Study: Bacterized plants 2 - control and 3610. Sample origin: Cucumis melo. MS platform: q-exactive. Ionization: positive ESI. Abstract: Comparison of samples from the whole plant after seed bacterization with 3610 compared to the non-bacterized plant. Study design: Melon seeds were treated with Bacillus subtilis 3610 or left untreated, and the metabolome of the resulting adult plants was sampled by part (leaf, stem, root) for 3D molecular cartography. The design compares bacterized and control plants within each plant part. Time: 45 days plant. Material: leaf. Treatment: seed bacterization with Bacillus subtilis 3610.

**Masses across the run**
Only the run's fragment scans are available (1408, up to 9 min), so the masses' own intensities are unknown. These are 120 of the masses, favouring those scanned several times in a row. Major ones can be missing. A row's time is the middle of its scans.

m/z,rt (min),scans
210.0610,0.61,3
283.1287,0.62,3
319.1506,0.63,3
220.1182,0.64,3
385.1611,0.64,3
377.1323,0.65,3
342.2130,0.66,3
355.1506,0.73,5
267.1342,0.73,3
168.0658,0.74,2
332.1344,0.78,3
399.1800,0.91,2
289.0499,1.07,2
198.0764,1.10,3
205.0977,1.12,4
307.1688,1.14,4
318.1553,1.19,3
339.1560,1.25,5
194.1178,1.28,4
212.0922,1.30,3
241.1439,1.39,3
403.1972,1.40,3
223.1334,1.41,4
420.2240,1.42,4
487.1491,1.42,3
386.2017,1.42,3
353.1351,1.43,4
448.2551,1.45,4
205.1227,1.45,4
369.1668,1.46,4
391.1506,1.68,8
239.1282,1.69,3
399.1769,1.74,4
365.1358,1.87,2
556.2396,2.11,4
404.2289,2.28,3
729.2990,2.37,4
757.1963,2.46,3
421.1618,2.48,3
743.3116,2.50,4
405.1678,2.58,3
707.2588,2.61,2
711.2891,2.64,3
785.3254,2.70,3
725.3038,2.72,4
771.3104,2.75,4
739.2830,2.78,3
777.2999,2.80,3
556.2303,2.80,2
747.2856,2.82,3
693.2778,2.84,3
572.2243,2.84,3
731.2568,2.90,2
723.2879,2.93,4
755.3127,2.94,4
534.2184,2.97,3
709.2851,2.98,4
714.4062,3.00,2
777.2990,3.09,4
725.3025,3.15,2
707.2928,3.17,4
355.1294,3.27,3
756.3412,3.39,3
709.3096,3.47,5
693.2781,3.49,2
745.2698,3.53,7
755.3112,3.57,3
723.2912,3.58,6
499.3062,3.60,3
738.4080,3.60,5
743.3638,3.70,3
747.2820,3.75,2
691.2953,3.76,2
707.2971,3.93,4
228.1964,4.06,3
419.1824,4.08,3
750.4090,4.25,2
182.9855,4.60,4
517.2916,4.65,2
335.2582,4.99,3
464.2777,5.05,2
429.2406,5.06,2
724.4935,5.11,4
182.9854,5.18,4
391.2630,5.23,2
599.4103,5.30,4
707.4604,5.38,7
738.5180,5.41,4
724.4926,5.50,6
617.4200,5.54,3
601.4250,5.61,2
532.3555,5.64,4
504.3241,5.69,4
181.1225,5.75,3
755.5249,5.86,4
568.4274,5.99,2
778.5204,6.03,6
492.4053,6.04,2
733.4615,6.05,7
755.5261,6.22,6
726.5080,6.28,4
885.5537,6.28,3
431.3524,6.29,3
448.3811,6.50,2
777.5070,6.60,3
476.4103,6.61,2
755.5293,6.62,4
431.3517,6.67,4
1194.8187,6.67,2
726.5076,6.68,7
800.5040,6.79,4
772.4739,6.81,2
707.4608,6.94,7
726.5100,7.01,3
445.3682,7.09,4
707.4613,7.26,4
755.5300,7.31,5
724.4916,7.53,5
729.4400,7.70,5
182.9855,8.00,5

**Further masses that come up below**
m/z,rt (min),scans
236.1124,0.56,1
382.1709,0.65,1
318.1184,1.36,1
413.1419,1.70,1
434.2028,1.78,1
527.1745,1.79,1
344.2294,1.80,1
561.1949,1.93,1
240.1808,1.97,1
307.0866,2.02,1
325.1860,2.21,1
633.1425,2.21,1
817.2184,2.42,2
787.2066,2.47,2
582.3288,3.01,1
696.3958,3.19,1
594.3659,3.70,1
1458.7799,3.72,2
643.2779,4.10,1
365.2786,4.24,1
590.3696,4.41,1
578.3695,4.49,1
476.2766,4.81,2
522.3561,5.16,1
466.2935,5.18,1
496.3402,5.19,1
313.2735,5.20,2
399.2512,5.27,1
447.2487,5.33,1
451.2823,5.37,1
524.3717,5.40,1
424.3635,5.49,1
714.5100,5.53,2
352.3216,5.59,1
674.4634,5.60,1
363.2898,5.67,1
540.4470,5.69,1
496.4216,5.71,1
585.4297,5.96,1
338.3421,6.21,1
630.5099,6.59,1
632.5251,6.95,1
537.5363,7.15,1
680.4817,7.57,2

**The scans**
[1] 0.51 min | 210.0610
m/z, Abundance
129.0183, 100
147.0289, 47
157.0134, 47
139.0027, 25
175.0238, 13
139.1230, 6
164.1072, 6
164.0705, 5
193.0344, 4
[M+NH4]+, C6H8O7, O=C(O)CC(O)(CC(=O)O)C(=O)O, Citric acid [level 2].
Peak assignments: 193.0344 C6H9O7+ loss of NH3; 175.0238 C6H7O6+ loss of H2O + NH3; 157.0134 C6H5O5+ loss of 2 H2O + NH3; 147.0289 C5H7O5+ loss of CH5NO2; 129.0183 C5H5O4+

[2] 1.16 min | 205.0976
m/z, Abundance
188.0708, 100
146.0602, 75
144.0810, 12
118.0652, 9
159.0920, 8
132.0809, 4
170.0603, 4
Level 2: Tryptophan | C11H12N2O2 | [M+H]+ | NC(Cc1c[nH]c2ccccc12)C(=O)O The isomer O=C(O)CNCc1c[nH]c2ccccc12 fits about as well.
Peak assignments: 188.0708 C11H10NO2+ loss of NH3; 170.0603 C11H8NO+ loss of H2O + NH3; 159.0920 C10H11N2+ loss of CH2O2; 146.0602 C9H8NO+ loss of C2H5NO; 144.0810 C10H10N+ loss of CH3NO2; 132.0809 C9H10N+ loss of C2H3NO2; 118.0652 C8H8N+ loss of C3H5NO2

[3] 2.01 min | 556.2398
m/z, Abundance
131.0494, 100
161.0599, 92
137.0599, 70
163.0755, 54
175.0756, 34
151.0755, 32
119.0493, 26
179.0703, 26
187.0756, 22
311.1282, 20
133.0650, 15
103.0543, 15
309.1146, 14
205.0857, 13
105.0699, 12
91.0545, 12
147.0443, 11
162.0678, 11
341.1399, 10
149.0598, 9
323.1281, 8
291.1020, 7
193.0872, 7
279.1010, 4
[M+NH4]+ of C26H34O12; a weak lead is COc1cc(C(OC2OC(CO)C(O)C(O)C2O)C(CO)Oc2ccc(C=CCO)cc2OC)ccc1O or something close to it.
Peak assignments: 291.1020 C19H15O3+; 279.1010 C18H15O3+; 205.0857 C12H13O3+; 187.0756 C12H11O2+; 179.0703 C10H11O3+; 175.0756 C11H11O2+; 163.0755 C10H11O2+; 162.0678 C10H10O2+•; 161.0599 C10H9O2+; 151.0755 C9H11O2+; 149.0598 C9H9O2+; 147.0443 C9H7O2+; 137.0599 C8H9O2+; 133.0650 C9H9O+; 131.0494 C9H7O+; 119.0493 C8H7O+; 105.0699 C8H9+; 103.0543 C8H7+; 91.0545 C7H7+

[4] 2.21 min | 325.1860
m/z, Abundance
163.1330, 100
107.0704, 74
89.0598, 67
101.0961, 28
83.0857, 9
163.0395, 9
Likely CCCCOCCOCCOC1OC(CO)C(O)C(O)C1O or a close isomer (C14H28O8, [M+H]+).
Peak assignments: 163.1330 C8H19O3+ loss of C6H10O5; 163.0395 C9H7O3+; 107.0704 C4H11O3+; 101.0961 C6H13O+; 89.0598 C4H9O2+; 83.0857 C6H11+

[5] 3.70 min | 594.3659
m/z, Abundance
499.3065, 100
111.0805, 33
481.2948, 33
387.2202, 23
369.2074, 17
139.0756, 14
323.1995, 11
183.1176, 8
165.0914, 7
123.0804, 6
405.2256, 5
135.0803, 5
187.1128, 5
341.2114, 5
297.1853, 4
[M+NH4]+ of C32H48O9; a weak lead is CC(=O)OC(C)(C)C=CC(=O)C(C)(O)C1C(O)CC2(C)C3C(O)C=C4C(CC(O)C(O)C4(C)C)C3(C)C(=O)CC12C or something close to it.
Peak assignments: 499.3065 C30H43O6+; 481.2948 C30H41O5+; 341.2114 C22H29O3+; 297.1853 C20H25O2+; 187.1128 C13H15O+; 183.1176 C14H15+; 165.0914 C10H13O2+; 139.0756 C8H11O2+; 135.0803 C9H11O+; 123.0804 C8H11O+; 111.0805 C7H11O+
Possible structures for C32H48O9 [M+NH4]+ (probability): CC(=O)OC(C)(C)C=CC(=O)C(C)(O)C1C(O)CC2(C)C3C(O)C=C4C(CC(O)C(O)C4(C)C)C3(C)C(=O)CC12C, p=0.34; CC(=O)OC1C(C(C)(O)C(=O)C=CC(C)(C)O)C2(C)CC(=O)C3(C)C4CC(O)C(O)C(C)(C)C4=CCC3C2(C)C1O, p=0.05; CC(=O)OC(C)(C)C=CC(=O)C(C)(O)C1C(O)CC2(C)C3CC=C(C(C)C)C(CC(=O)CO)C3(CO)C(=O)CC12C, p=0.04; CC(=O)OC1C(O)C(C(C)(O)C(=O)C=CC(C)(C)O)C2(C)CC(=O)C3(C)C4CC(O)C(O)C(C)(C)C4=CCC3C12C, p=0.04; not listed, p=0.53

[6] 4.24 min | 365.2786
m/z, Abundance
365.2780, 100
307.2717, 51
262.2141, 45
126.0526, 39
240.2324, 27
[M+Na]+ of C19H38N2O3: Lauramidopropyl betaine, CCCCCCCCCCCC(=O)NCCC[N+](C)(C)CC(=O)[O-], or an isomer much like it.
Peak assignments: 365.2780 C19H38N2NaO3+ (precursor); 307.2717 C17H36N2NaO+ loss of C2H2O2; 262.2141 C15H29NNaO+ loss of C4H9NO2; 240.2324 C15H30NO+ loss of C4H8NNaO2; 126.0526 C4H9NNaO2+

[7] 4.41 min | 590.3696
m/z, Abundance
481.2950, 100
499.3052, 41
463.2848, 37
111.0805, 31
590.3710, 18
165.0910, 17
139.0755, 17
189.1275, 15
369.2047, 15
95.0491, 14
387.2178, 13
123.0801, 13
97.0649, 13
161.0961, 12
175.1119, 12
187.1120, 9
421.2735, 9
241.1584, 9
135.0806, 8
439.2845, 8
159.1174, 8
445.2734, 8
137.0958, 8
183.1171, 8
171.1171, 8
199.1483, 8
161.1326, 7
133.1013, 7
Tentatively CCC(=O)OC(C)(C)C=CC(=O)C(C)(O)C1C(O)CC2(C)C3CC=C4C(CC(O)C(=O)C4(C)C)C3(C)C(=O)CC12C (C33H48O8, [M+NH4]+).
Peak assignments: 590.3710 C33H52NO8+ (precursor); 499.3052 C30H43O6+ loss of C3H9NO2; 481.2950 C30H41O5+; 463.2848 C30H39O4+; 445.2734 C30H37O3+; 439.2845 C28H39O4+ loss of C5H13NO4; 387.2178 C23H31O5+; 241.1584 C17H21O+; 199.1483 C15H19+; 189.1275 C13H17O+; 187.1120 C13H15O+; 183.1171 C14H15+; 175.1119 C12H15O+; 171.1171 C13H15+; 165.0910 C10H13O2+; 161.1326 C12H17+; 161.0961 C11H13O+; 159.1174 C12H15+; 139.0755 C8H11O2+; 137.0958 C9H13O+; 135.0806 C9H11O+; 133.1013 C10H13+; 123.0801 C8H11O+; 111.0805 C7H11O+; 97.0649 C6H9O+; 95.0491 C6H7O+
Possible structures for C33H48O8 [M+NH4]+ (probability): CCC(=O)OC(C)(C)C=CC(=O)C(C)(O)C1C(O)CC2(C)C3CC=C4C(CC(O)C(=O)C4(C)C)C3(C)C(=O)CC12C, p=0.62; not listed, p=0.38

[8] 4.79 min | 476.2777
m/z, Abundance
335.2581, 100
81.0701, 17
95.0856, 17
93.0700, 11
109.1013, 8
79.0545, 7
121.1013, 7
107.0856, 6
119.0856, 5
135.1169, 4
Lipid: LPE 18:3 (C23H42NO7P, [M+H]+).
Peak assignments: 335.2581 C21H35O3+ loss of C2H8NO4P; 135.1169 C10H15+; 121.1013 C9H13+; 119.0856 C9H11+; 109.1013 C8H13+; 107.0856 C8H11+; 95.0856 C7H11+; 93.0700 C7H9+; 81.0701 C6H9+; 79.0545 C6H7+

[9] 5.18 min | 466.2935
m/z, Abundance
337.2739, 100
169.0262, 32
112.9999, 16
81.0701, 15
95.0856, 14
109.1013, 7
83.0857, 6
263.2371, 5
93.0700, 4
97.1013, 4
[M+NH4]+ of C22H41O7P; a weak lead is CCCCCC=CCC=CCCCCCCCC(=O)OCC(O)COP(=O)(O)OC or something close to it.
Peak assignments: 337.2739 C21H37O3+; 263.2371 C18H31O+; 169.0262 C4H10O5P+; 112.9999 CH6O4P+; 109.1013 C8H13+; 97.1013 C7H13+; 95.0856 C7H11+; 93.0700 C7H9+; 83.0857 C6H11+; 81.0701 C6H9+

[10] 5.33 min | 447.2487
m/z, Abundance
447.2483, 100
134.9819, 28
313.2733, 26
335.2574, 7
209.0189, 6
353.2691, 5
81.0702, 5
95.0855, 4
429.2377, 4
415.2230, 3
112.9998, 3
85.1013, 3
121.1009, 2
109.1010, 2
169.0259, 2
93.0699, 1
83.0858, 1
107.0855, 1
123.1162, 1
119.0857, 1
[M+Na]+ of C20H41O7P; a weak lead is CCCCCCCCCCCCCCCC(=O)OCC(O)COP(=O)(O)OC or something close to it. Class: Glycerophospholipids.
Peak assignments: 447.2483 C20H41NaO7P+ (precursor); 429.2377 C20H39NaO6P+ loss of H2O; 415.2230 C19H37NaO6P+ loss of CH4O; 335.2574 C19H36NaO3+ loss of CH5O4P; 313.2733 C19H37O3+ loss of CH4NaO4P; 209.0189 C4H11NaO6P+; 134.9819 CH5NaO4P+; 123.1162 C9H15+; 121.1009 C9H13+; 119.0857 C9H11+; 109.1010 C8H13+; 107.0855 C8H11+; 95.0855 C7H11+; 93.0699 C7H9+; 85.1013 C6H13+; 83.0858 C6H11+; 81.0702 C6H9+

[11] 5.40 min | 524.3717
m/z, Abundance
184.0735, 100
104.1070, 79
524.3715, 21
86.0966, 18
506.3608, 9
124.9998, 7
Fragments are those of a lysophosphatidylcholine. Mass fits LPC 18:0, C26H54NO7P, as [M+H]+.
Peak assignments: 524.3715 C26H55NO7P+ (precursor); 506.3608 C26H53NO6P+ loss of H2O; 184.0735 C5H15NO4P+; 124.9998 C2H6O4P+; 104.1070 C5H14NO+; 86.0966 C5H12N+

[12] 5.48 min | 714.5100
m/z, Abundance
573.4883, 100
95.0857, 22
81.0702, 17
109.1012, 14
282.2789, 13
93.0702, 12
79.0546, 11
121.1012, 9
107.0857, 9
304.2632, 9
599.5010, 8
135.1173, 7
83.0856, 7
phosphatidylethanolamine; PE 34:3; C39H72NO8P; [M+H]+.
Peak assignments: 573.4883 C37H65O4+ loss of C2H8NO4P; 304.2632 C20H34NO+; 282.2789 C18H36NO+; 135.1173 C10H15+; 121.1012 C9H13+; 109.1012 C8H13+; 107.0857 C8H11+; 95.0857 C7H11+; 93.0702 C7H9+; 83.0856 C6H11+; 81.0702 C6H9+; 79.0546 C6H7+

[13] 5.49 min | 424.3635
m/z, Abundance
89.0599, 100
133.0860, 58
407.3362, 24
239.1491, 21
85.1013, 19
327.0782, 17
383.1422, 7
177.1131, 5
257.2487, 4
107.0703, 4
Likely Laureth-5, CCCCCCCCCCCCOCCOCCOCCOCCOCCO or a close isomer (C22H46O6, [M+NH4]+). Class: Organooxygen compounds.
Peak assignments: 407.3362 C22H47O6+ loss of NH3; 239.1491 C10H23O6+ loss of C12H27N; 107.0703 C4H11O3+; 85.1013 C6H13+

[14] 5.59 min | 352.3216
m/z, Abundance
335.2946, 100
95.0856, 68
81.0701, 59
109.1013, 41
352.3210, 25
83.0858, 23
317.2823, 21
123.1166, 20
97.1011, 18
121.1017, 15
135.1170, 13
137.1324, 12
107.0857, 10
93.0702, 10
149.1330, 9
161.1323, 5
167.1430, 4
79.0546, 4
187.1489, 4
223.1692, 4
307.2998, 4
A weak lead: FA 22:3, C22H38O2, [M+NH4]+.
Peak assignments: 352.3210 C22H42NO2+ (precursor); 335.2946 C22H39O2+ loss of NH3; 307.2998 C21H39O+ loss of CH3NO; 223.1692 C14H23O2+ loss of C8H19N; 187.1489 C14H19+; 167.1430 C11H19O+ loss of C11H23NO; 161.1323 C12H17+; 149.1330 C11H17+; 137.1324 C10H17+; 135.1170 C10H15+; 123.1166 C9H15+; 121.1017 C9H13+; 109.1013 C8H13+; 107.0857 C8H11+; 97.1011 C7H13+; 95.0856 C7H11+; 93.0702 C7H9+; 83.0858 C6H11+; 81.0701 C6H9+; 79.0546 C6H7+

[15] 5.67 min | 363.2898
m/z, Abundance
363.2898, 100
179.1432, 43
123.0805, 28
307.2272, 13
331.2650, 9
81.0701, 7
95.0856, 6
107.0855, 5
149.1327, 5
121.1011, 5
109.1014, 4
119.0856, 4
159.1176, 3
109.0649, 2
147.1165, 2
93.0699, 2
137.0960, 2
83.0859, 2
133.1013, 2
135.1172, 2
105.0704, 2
[M+H]+ of C23H38O3; a weak lead is methyl 11-(3,4-dimethyl-5-pentylfuran-2-yl)undec-10-enoate, CCCCCc1oc(C=CCCCCCCCCC(=O)OC)c(C)c1C or something close to it. Class: Fatty Acyls.
Peak assignments: 363.2898 C23H39O3+ (precursor); 307.2272 C19H31O3+ loss of C4H8; 179.1432 C12H19O+ loss of C11H20O2; 159.1176 C12H15+; 149.1327 C11H17+; 147.1165 C11H15+; 137.0960 C9H13O+; 135.1172 C10H15+; 133.1013 C10H13+; 123.0805 C8H11O+; 121.1011 C9H13+; 119.0856 C9H11+; 109.1014 C8H13+; 109.0649 C7H9O+; 107.0855 C8H11+; 105.0704 C8H9+; 95.0856 C7H11+; 93.0699 C7H9+; 83.0859 C6H11+; 81.0701 C6H9+

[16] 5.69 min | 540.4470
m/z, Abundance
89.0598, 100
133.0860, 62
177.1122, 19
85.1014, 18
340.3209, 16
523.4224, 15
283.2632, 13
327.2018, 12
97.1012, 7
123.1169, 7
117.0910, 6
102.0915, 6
[M+NH4]+ of C28H58O8; a weak lead is CCCCCCCCCCCCCCOCCOCCOCCOCCOCCOCCOCCO or something close to it.
Peak assignments: 523.4224 C28H59O8+ loss of NH3; 327.2018 C14H31O8+; 283.2632 C18H35O2+; 123.1169 C9H15+; 117.0910 C6H13O2+; 97.1012 C7H13+; 85.1014 C6H13+

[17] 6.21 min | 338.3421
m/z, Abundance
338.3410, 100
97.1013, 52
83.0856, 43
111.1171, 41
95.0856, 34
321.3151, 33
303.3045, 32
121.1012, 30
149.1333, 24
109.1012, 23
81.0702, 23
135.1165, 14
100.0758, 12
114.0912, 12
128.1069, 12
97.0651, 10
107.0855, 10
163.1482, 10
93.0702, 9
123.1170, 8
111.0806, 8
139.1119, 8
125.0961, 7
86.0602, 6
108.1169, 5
A weak lead: FA 22:1 amide, C22H43NO, [M+H]+.
Peak assignments: 338.3410 C22H44NO+ (precursor); 321.3151 C22H41O+ loss of NH3; 303.3045 C22H39+ loss of H2O + NH3; 163.1482 C12H19+; 149.1333 C11H17+; 139.1119 C9H15O+ loss of C13H29N; 135.1165 C10H15+; 128.1069 C7H14NO+; 125.0961 C8H13O+; 123.1170 C9H15+; 121.1012 C9H13+; 114.0912 C6H12NO+; 111.1171 C8H15+; 111.0806 C7H11O+; 109.1012 C8H13+; 107.0855 C8H11+; 100.0758 C5H10NO+; 97.1013 C7H13+; 97.0651 C6H9O+; 95.0856 C7H11+; 93.0702 C7H9+; 86.0602 C4H8NO+; 83.0856 C6H11+; 81.0702 C6H9+

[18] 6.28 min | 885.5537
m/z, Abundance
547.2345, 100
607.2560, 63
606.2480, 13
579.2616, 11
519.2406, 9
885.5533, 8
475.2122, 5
[M+H]+ of C55H72N4O6; a weak lead is Pheophytin-b, C=Cc1c(C)c2cc3nc(c4c5[nH]c(cc6nc(cc1[nH]2)C(C=O)=C6CC)c(C)c5C(=O)C4C(=O)OC)C(CCC(=O)OCC=C(C)CCCC(C)CCCC(C)CCCC(C)C)C3C or something close to it.
Peak assignments: 885.5533 C55H73N4O6+ (precursor); 607.2560 C35H35N4O6+; 606.2480 C35H34N4O6+•; 579.2616 C34H35N4O5+; 547.2345 C33H31N4O4+; 519.2406 C32H31N4O3+

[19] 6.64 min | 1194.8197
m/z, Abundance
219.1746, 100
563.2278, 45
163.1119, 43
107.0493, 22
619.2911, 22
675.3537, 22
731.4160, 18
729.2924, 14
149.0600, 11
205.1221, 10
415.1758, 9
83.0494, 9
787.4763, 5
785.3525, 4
Likely Antioxidant 1010, CC(C)(C)c1cc(CCC(=O)OCC(COC(=O)CCc2cc(C(C)(C)C)c(O)c(C(C)(C)C)c2)(COC(=O)CCc2cc(C(C)(C)C)c(O)c(C(C)(C)C)c2)COC(=O)CCc2cc(C(C)(C)C)c(O)c(C(C)(C)C)c2)cc(C(C)(C)C)c1O (C73H108O12, [M+NH4]+).
Peak assignments: 787.4763 C48H67O9+; 785.3525 C45H53O12+; 731.4160 C44H59O9+; 729.2924 C41H45O12+; 675.3537 C40H51O9+; 415.1758 C23H27O7+; 219.1746 C15H23O+; 205.1221 C13H17O2+; 163.1119 C11H15O+; 149.0600 C9H9O2+; 107.0493 C7H7O+ hydroxybenzyl; 83.0494 C5H7O+
Possible structures for C73H108O12 [M+NH4]+ (probability): Antioxidant 1010, CC(C)(C)c1cc(CCC(=O)OCC(COC(=O)CCc2cc(C(C)(C)C)c(O)c(C(C)(C)C)c2)(COC(=O)CCc2cc(C(C)(C)C)c(O)c(C(C)(C)C)c2)COC(=O)CCc2cc(C(C)(C)C)c(O)c(C(C)(C)C)c2)cc(C(C)(C)C)c1O, p=0.85; not listed, p=0.15

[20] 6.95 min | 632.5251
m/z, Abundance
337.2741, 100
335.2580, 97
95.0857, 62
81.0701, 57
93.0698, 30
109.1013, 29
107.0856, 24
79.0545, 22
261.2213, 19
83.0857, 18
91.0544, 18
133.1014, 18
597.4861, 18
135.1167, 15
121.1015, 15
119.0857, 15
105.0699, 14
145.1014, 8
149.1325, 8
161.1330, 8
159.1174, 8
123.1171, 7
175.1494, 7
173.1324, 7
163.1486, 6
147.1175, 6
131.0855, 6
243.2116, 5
diacylglycerol; DG 18:2_18:3; C39H66O5; [M+NH4]+. Double-bond positions are not determined.
Peak assignments: 597.4861 C39H65O4+ loss of H2O + NH3; 337.2741 C21H37O3+; 335.2580 C21H35O3+; 261.2213 C18H29O+; 243.2116 C18H27+; 173.1324 C13H17+; 163.1486 C12H19+; 161.1330 C12H17+; 159.1174 C12H15+; 149.1325 C11H17+; 147.1175 C11H15+; 145.1014 C11H13+; 135.1167 C10H15+; 133.1014 C10H13+; 131.0855 C10H11+; 123.1171 C9H15+; 121.1015 C9H13+; 119.0857 C9H11+; 109.1013 C8H13+; 107.0856 C8H11+; 105.0699 C8H9+; 95.0857 C7H11+; 93.0698 C7H9+; 91.0544 C7H7+; 83.0857 C6H11+; 81.0701 C6H9+; 79.0545 C6H7+

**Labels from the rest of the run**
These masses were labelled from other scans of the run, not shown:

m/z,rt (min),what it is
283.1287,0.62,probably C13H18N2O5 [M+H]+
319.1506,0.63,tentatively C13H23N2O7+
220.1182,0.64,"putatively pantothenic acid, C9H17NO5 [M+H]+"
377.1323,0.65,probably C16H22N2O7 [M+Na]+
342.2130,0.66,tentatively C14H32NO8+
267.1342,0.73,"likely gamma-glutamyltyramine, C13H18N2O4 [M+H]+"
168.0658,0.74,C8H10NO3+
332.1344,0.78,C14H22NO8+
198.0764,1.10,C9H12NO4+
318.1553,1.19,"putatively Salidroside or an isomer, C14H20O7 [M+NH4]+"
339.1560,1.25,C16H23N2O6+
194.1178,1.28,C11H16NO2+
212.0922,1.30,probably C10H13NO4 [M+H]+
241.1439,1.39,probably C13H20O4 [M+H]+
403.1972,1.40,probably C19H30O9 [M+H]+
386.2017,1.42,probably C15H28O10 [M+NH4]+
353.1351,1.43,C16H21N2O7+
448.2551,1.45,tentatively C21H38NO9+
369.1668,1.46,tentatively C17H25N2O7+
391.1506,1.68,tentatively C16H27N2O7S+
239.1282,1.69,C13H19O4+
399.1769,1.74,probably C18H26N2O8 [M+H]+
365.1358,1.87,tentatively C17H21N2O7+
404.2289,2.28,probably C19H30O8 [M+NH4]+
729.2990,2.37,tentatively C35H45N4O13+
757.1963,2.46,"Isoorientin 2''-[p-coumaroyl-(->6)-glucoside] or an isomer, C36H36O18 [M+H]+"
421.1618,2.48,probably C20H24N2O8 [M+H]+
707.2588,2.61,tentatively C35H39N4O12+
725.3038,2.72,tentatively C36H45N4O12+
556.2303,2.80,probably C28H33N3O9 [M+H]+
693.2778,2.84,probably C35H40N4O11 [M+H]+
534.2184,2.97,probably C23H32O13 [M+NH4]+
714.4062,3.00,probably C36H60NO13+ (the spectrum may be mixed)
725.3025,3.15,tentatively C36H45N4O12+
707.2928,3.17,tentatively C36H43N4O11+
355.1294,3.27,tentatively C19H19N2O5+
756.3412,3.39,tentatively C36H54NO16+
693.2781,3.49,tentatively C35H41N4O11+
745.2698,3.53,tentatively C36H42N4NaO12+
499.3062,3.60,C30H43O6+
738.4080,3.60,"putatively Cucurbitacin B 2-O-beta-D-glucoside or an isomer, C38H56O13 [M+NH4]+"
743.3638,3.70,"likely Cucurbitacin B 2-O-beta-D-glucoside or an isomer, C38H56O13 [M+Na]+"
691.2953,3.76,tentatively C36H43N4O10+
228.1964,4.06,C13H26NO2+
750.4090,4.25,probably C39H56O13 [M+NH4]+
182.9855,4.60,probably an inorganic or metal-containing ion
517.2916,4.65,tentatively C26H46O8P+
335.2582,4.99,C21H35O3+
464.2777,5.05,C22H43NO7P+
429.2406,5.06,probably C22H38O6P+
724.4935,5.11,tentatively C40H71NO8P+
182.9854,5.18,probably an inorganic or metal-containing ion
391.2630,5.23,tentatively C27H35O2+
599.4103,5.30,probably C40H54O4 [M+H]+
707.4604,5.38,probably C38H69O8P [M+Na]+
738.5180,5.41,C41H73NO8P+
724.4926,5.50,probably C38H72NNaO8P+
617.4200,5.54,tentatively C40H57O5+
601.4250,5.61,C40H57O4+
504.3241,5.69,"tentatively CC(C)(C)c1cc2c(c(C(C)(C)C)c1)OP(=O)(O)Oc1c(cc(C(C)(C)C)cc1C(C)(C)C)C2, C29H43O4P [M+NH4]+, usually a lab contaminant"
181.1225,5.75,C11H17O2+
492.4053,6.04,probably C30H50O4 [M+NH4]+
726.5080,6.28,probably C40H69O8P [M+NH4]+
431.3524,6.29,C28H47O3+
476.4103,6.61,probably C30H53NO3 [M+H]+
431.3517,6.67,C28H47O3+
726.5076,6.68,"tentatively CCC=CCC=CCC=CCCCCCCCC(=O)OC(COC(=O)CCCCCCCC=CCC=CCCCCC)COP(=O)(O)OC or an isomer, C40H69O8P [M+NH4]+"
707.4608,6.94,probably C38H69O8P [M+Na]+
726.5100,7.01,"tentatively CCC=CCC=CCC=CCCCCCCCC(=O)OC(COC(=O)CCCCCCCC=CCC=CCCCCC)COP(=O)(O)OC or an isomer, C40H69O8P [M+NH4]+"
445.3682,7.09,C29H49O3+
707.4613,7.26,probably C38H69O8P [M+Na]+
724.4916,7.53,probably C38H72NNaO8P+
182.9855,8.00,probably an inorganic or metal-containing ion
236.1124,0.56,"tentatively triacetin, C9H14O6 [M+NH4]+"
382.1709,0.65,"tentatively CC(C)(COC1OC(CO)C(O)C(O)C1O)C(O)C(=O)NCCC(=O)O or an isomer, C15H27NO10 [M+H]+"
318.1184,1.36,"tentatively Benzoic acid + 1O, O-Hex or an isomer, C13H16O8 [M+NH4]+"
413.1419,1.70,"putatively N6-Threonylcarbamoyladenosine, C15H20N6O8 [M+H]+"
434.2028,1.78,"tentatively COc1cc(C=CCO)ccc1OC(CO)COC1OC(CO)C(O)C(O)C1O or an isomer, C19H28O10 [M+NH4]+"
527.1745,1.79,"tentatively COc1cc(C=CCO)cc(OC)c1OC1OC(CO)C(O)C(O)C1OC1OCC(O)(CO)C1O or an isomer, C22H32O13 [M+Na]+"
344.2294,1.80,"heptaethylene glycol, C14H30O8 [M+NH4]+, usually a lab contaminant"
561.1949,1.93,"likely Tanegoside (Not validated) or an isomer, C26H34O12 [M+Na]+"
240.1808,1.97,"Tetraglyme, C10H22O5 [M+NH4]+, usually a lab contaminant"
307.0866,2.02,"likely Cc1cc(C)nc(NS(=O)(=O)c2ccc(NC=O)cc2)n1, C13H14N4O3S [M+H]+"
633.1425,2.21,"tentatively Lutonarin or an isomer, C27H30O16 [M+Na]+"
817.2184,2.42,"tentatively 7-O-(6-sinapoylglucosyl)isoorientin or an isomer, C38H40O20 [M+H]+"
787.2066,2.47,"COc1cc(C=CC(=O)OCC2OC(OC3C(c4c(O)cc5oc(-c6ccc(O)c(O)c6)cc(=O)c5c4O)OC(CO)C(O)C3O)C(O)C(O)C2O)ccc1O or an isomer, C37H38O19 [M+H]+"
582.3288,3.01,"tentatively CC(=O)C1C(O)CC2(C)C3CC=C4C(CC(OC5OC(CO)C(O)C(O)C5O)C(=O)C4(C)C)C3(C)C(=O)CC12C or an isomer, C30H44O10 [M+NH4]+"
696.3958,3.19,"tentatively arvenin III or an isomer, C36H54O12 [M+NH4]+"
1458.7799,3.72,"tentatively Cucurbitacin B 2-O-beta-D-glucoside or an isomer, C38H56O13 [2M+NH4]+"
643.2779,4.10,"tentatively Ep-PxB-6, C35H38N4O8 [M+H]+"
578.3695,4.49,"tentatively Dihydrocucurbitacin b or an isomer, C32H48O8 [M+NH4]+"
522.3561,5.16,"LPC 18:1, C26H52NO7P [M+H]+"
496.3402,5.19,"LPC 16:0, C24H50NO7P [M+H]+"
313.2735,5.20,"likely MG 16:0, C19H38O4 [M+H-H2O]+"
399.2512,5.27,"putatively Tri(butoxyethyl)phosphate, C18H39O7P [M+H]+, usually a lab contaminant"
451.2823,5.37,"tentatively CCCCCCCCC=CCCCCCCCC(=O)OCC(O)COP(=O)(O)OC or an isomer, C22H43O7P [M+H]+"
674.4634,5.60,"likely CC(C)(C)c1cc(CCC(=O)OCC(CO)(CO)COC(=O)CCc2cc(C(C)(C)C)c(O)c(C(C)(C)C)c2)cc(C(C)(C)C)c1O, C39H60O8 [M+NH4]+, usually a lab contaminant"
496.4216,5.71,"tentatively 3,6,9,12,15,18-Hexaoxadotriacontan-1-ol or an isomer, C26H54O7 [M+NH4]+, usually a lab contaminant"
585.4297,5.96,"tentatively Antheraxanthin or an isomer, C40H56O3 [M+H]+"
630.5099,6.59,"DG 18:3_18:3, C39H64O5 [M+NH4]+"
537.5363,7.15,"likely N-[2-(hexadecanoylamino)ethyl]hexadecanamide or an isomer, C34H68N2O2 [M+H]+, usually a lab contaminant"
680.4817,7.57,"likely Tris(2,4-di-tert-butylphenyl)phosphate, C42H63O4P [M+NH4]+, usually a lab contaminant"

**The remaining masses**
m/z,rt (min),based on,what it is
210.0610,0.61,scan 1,"putatively Citric acid, C6H8O7 [M+NH4]+"
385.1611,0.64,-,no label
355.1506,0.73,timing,probably [M+H]+ of the molecule that gives 377.1323 (C16H22N2O7)
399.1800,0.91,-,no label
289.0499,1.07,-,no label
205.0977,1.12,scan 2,"putatively Tryptophan or an isomer, C11H12N2O2 [M+H]+"
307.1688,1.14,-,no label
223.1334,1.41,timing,probably [M+H-H2O]+ of the molecule that gives 241.1439 (C13H20O4)
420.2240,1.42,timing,probably [M+NH4]+ of the molecule that gives 403.1972 (C19H30O9)
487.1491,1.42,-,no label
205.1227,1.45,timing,probably [M+H-2H2O]+ of the molecule that gives 241.1439 (C13H20O4)
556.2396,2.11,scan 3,"tentatively COc1cc(C(OC2OC(CO)C(O)C(O)C2O)C(CO)Oc2ccc(C=CCO)cc2OC)ccc1O or an isomer, C26H34O12 [M+NH4]+"
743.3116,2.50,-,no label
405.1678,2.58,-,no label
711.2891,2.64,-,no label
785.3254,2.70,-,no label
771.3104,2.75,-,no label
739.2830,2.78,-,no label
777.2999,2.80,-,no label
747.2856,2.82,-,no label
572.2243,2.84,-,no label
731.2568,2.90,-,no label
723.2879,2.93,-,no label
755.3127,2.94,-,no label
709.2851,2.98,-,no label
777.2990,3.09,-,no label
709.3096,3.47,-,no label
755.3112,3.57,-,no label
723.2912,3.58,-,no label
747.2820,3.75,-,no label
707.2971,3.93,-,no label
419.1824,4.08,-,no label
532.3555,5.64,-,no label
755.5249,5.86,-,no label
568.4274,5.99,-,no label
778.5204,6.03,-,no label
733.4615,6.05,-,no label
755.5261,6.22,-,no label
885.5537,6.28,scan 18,"tentatively Pheophytin-b or an isomer, C55H72N4O6 [M+H]+"
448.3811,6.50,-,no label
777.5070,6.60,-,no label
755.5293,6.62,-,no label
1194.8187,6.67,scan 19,"likely Antioxidant 1010, C73H108O12 [M+NH4]+, usually a lab contaminant"
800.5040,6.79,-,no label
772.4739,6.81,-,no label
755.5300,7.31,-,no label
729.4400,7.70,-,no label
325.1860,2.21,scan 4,"likely CCCCOCCOCCOC1OC(CO)C(O)C(O)C1O or an isomer, C14H28O8 [M+H]+, usually a lab contaminant"
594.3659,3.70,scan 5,"tentatively CC(=O)OC(C)(C)C=CC(=O)C(C)(O)C1C(O)CC2(C)C3C(O)C=C4C(CC(O)C(O)C4(C)C)C3(C)C(=O)CC12C or an isomer, C32H48O9 [M+NH4]+"
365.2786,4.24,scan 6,"Lauramidopropyl betaine or an isomer, C19H38N2O3 [M+Na]+, usually a lab contaminant"
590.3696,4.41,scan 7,"tentatively CCC(=O)OC(C)(C)C=CC(=O)C(C)(O)C1C(O)CC2(C)C3CC=C4C(CC(O)C(=O)C4(C)C)C3(C)C(=O)CC12C, C33H48O8 [M+NH4]+"
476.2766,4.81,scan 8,"LPE 18:3, C23H42NO7P [M+H]+"
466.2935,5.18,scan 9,"tentatively CCCCCC=CCC=CCCCCCCCC(=O)OCC(O)COP(=O)(O)OC or an isomer, C22H41O7P [M+NH4]+"
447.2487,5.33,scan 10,"tentatively CCCCCCCCCCCCCCCC(=O)OCC(O)COP(=O)(O)OC or an isomer, C20H41O7P [M+Na]+"
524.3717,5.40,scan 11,"LPC 18:0, C26H54NO7P [M+H]+"
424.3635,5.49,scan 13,"likely Laureth-5 or an isomer, C22H46O6 [M+NH4]+, usually a lab contaminant"
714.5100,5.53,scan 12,"PE 34:3, C39H72NO8P [M+H]+"
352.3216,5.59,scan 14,"tentatively FA 22:3, C22H38O2 [M+NH4]+"
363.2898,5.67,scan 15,"tentatively methyl 11-(3,4-dimethyl-5-pentylfuran-2-yl)undec-10-enoate or an isomer, C23H38O3 [M+H]+"
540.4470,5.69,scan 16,"tentatively CCCCCCCCCCCCCCOCCOCCOCCOCCOCCOCCOCCO or an isomer, C28H58O8 [M+NH4]+, usually a lab contaminant"
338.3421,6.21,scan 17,"tentatively FA 22:1 amide, C22H43NO [M+H]+, usually a lab contaminant"
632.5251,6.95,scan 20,"DG 18:2_18:3, C39H66O5 [M+NH4]+"

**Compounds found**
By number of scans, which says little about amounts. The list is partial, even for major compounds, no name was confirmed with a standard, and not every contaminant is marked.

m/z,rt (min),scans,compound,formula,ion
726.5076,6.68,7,tentatively CCC=CCC=CCC=CCCCCCCCC(=O)OC(COC(=O)CCCCCCCC=CCC=CCCCCC)COP(=O)(O)OC or an isomer,C40H69O8P,[M+NH4]+
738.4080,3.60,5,putatively Cucurbitacin B 2-O-beta-D-glucoside or an isomer,C38H56O13,[M+NH4]+
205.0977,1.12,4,putatively Tryptophan or an isomer,C11H12N2O2,[M+H]+
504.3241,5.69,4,"tentatively CC(C)(C)c1cc2c(c(C(C)(C)C)c1)OP(=O)(O)Oc1c(cc(C(C)(C)C)cc1C(C)(C)C)C2, usually a lab contaminant",C29H43O4P,[M+NH4]+
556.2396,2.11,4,tentatively COc1cc(C(OC2OC(CO)C(O)C(O)C2O)C(CO)Oc2ccc(C=CCO)cc2OC)ccc1O or an isomer,C26H34O12,[M+NH4]+
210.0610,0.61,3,putatively Citric acid,C6H8O7,[M+NH4]+
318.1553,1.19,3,putatively Salidroside or an isomer,C14H20O7,[M+NH4]+
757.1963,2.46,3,Isoorientin 2''-[p-coumaroyl-(->6)-glucoside] or an isomer,C36H36O18,[M+H]+
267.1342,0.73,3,likely gamma-glutamyltyramine,C13H18N2O4,[M+H]+
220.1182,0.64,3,putatively pantothenic acid,C9H17NO5,[M+H]+
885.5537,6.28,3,tentatively Pheophytin-b or an isomer,C55H72N4O6,[M+H]+
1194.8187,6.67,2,"likely Antioxidant 1010, usually a lab contaminant",C73H108O12,[M+NH4]+
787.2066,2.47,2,COc1cc(C=CC(=O)OCC2OC(OC3C(c4c(O)cc5oc(-c6ccc(O)c(O)c6)cc(=O)c5c4O)OC(CO)C(O)C3O)C(O)C(O)C2O)ccc1O or an isomer,C37H38O19,[M+H]+
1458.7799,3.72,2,tentatively Cucurbitacin B 2-O-beta-D-glucoside or an isomer,C38H56O13,[2M+NH4]+
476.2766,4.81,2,LPE 18:3,C23H42NO7P,[M+H]+
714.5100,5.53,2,PE 34:3,C39H72NO8P,[M+H]+
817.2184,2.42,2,tentatively 7-O-(6-sinapoylglucosyl)isoorientin or an isomer,C38H40O20,[M+H]+
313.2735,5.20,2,likely MG 16:0,C19H38O4,[M+H-H2O]+
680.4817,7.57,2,"likely Tris(2,4-di-tert-butylphenyl)phosphate, usually a lab contaminant",C42H63O4P,[M+NH4]+
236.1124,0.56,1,tentatively triacetin,C9H14O6,[M+NH4]+
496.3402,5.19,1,LPC 16:0,C24H50NO7P,[M+H]+
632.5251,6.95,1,DG 18:2_18:3,C39H66O5,[M+NH4]+
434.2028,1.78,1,tentatively COc1cc(C=CCO)ccc1OC(CO)COC1OC(CO)C(O)C(O)C1O or an isomer,C19H28O10,[M+NH4]+
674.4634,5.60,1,"likely CC(C)(C)c1cc(CCC(=O)OCC(CO)(CO)COC(=O)CCc2cc(C(C)(C)C)c(O)c(C(C)(C)C)c2)cc(C(C)(C)C)c1O, usually a lab contaminant",C39H60O8,[M+NH4]+
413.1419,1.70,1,putatively N6-Threonylcarbamoyladenosine,C15H20N6O8,[M+H]+
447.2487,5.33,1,tentatively CCCCCCCCCCCCCCCC(=O)OCC(O)COP(=O)(O)OC or an isomer,C20H41O7P,[M+Na]+
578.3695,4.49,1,tentatively Dihydrocucurbitacin b or an isomer,C32H48O8,[M+NH4]+
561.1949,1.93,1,likely Tanegoside (Not validated) or an isomer,C26H34O12,[M+Na]+
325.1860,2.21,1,"likely CCCCOCCOCCOC1OC(CO)C(O)C(O)C1O or an isomer, usually a lab contaminant",C14H28O8,[M+H]+
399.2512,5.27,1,"putatively Tri(butoxyethyl)phosphate, usually a lab contaminant",C18H39O7P,[M+H]+
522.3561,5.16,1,LPC 18:1,C26H52NO7P,[M+H]+
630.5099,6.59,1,DG 18:3_18:3,C39H64O5,[M+NH4]+
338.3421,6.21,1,"tentatively FA 22:1 amide, usually a lab contaminant",C22H43NO,[M+H]+
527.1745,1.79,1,tentatively COc1cc(C=CCO)cc(OC)c1OC1OC(CO)C(O)C(O)C1OC1OCC(O)(CO)C1O or an isomer,C22H32O13,[M+Na]+
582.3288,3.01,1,tentatively CC(=O)C1C(O)CC2(C)C3CC=C4C(CC(OC5OC(CO)C(O)C(O)C5O)C(=O)C4(C)C)C3(C)C(=O)CC12C or an isomer,C30H44O10,[M+NH4]+
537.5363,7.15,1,"likely N-[2-(hexadecanoylamino)ethyl]hexadecanamide or an isomer, usually a lab contaminant",C34H68N2O2,[M+H]+
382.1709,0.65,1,tentatively CC(C)(COC1OC(CO)C(O)C(O)C1O)C(O)C(=O)NCCC(=O)O or an isomer,C15H27NO10,[M+H]+
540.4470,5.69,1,"tentatively CCCCCCCCCCCCCCOCCOCCOCCOCCOCCOCCOCCO or an isomer, usually a lab contaminant",C28H58O8,[M+NH4]+
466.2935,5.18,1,tentatively CCCCCC=CCC=CCCCCCCCC(=O)OCC(O)COP(=O)(O)OC or an isomer,C22H41O7P,[M+NH4]+
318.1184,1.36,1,"tentatively Benzoic acid + 1O, O-Hex or an isomer",C13H16O8,[M+NH4]+
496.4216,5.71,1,"tentatively 3,6,9,12,15,18-Hexaoxadotriacontan-1-ol or an isomer, usually a lab contaminant",C26H54O7,[M+NH4]+
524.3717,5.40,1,LPC 18:0,C26H54NO7P,[M+H]+
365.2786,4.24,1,"Lauramidopropyl betaine or an isomer, usually a lab contaminant",C19H38N2O3,[M+Na]+
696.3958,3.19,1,tentatively arvenin III or an isomer,C36H54O12,[M+NH4]+
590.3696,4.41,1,tentatively CCC(=O)OC(C)(C)C=CC(=O)C(C)(O)C1C(O)CC2(C)C3CC=C4C(CC(O)C(=O)C4(C)C)C3(C)C(=O)CC12C,C33H48O8,[M+NH4]+
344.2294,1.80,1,"heptaethylene glycol, usually a lab contaminant",C14H30O8,[M+NH4]+
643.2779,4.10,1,tentatively Ep-PxB-6,C35H38N4O8,[M+H]+
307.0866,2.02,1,likely Cc1cc(C)nc(NS(=O)(=O)c2ccc(NC=O)cc2)n1,C13H14N4O3S,[M+H]+
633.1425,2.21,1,tentatively Lutonarin or an isomer,C27H30O16,[M+Na]+
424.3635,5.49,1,"likely Laureth-5 or an isomer, usually a lab contaminant",C22H46O6,[M+NH4]+
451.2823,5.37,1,tentatively CCCCCCCCC=CCCCCCCCC(=O)OCC(O)COP(=O)(O)OC or an isomer,C22H43O7P,[M+H]+
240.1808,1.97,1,"Tetraglyme, usually a lab contaminant",C10H22O5,[M+NH4]+
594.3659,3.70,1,tentatively CC(=O)OC(C)(C)C=CC(=O)C(C)(O)C1C(O)CC2(C)C3C(O)C=C4C(CC(O)C(O)C4(C)C)C3(C)C(=O)CC12C or an isomer,C32H48O9,[M+NH4]+
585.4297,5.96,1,tentatively Antheraxanthin or an isomer,C40H56O3,[M+H]+
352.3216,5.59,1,tentatively FA 22:3,C22H38O2,[M+NH4]+
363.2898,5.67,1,"tentatively methyl 11-(3,4-dimethyl-5-pentylfuran-2-yl)undec-10-enoate or an isomer",C23H38O3,[M+H]+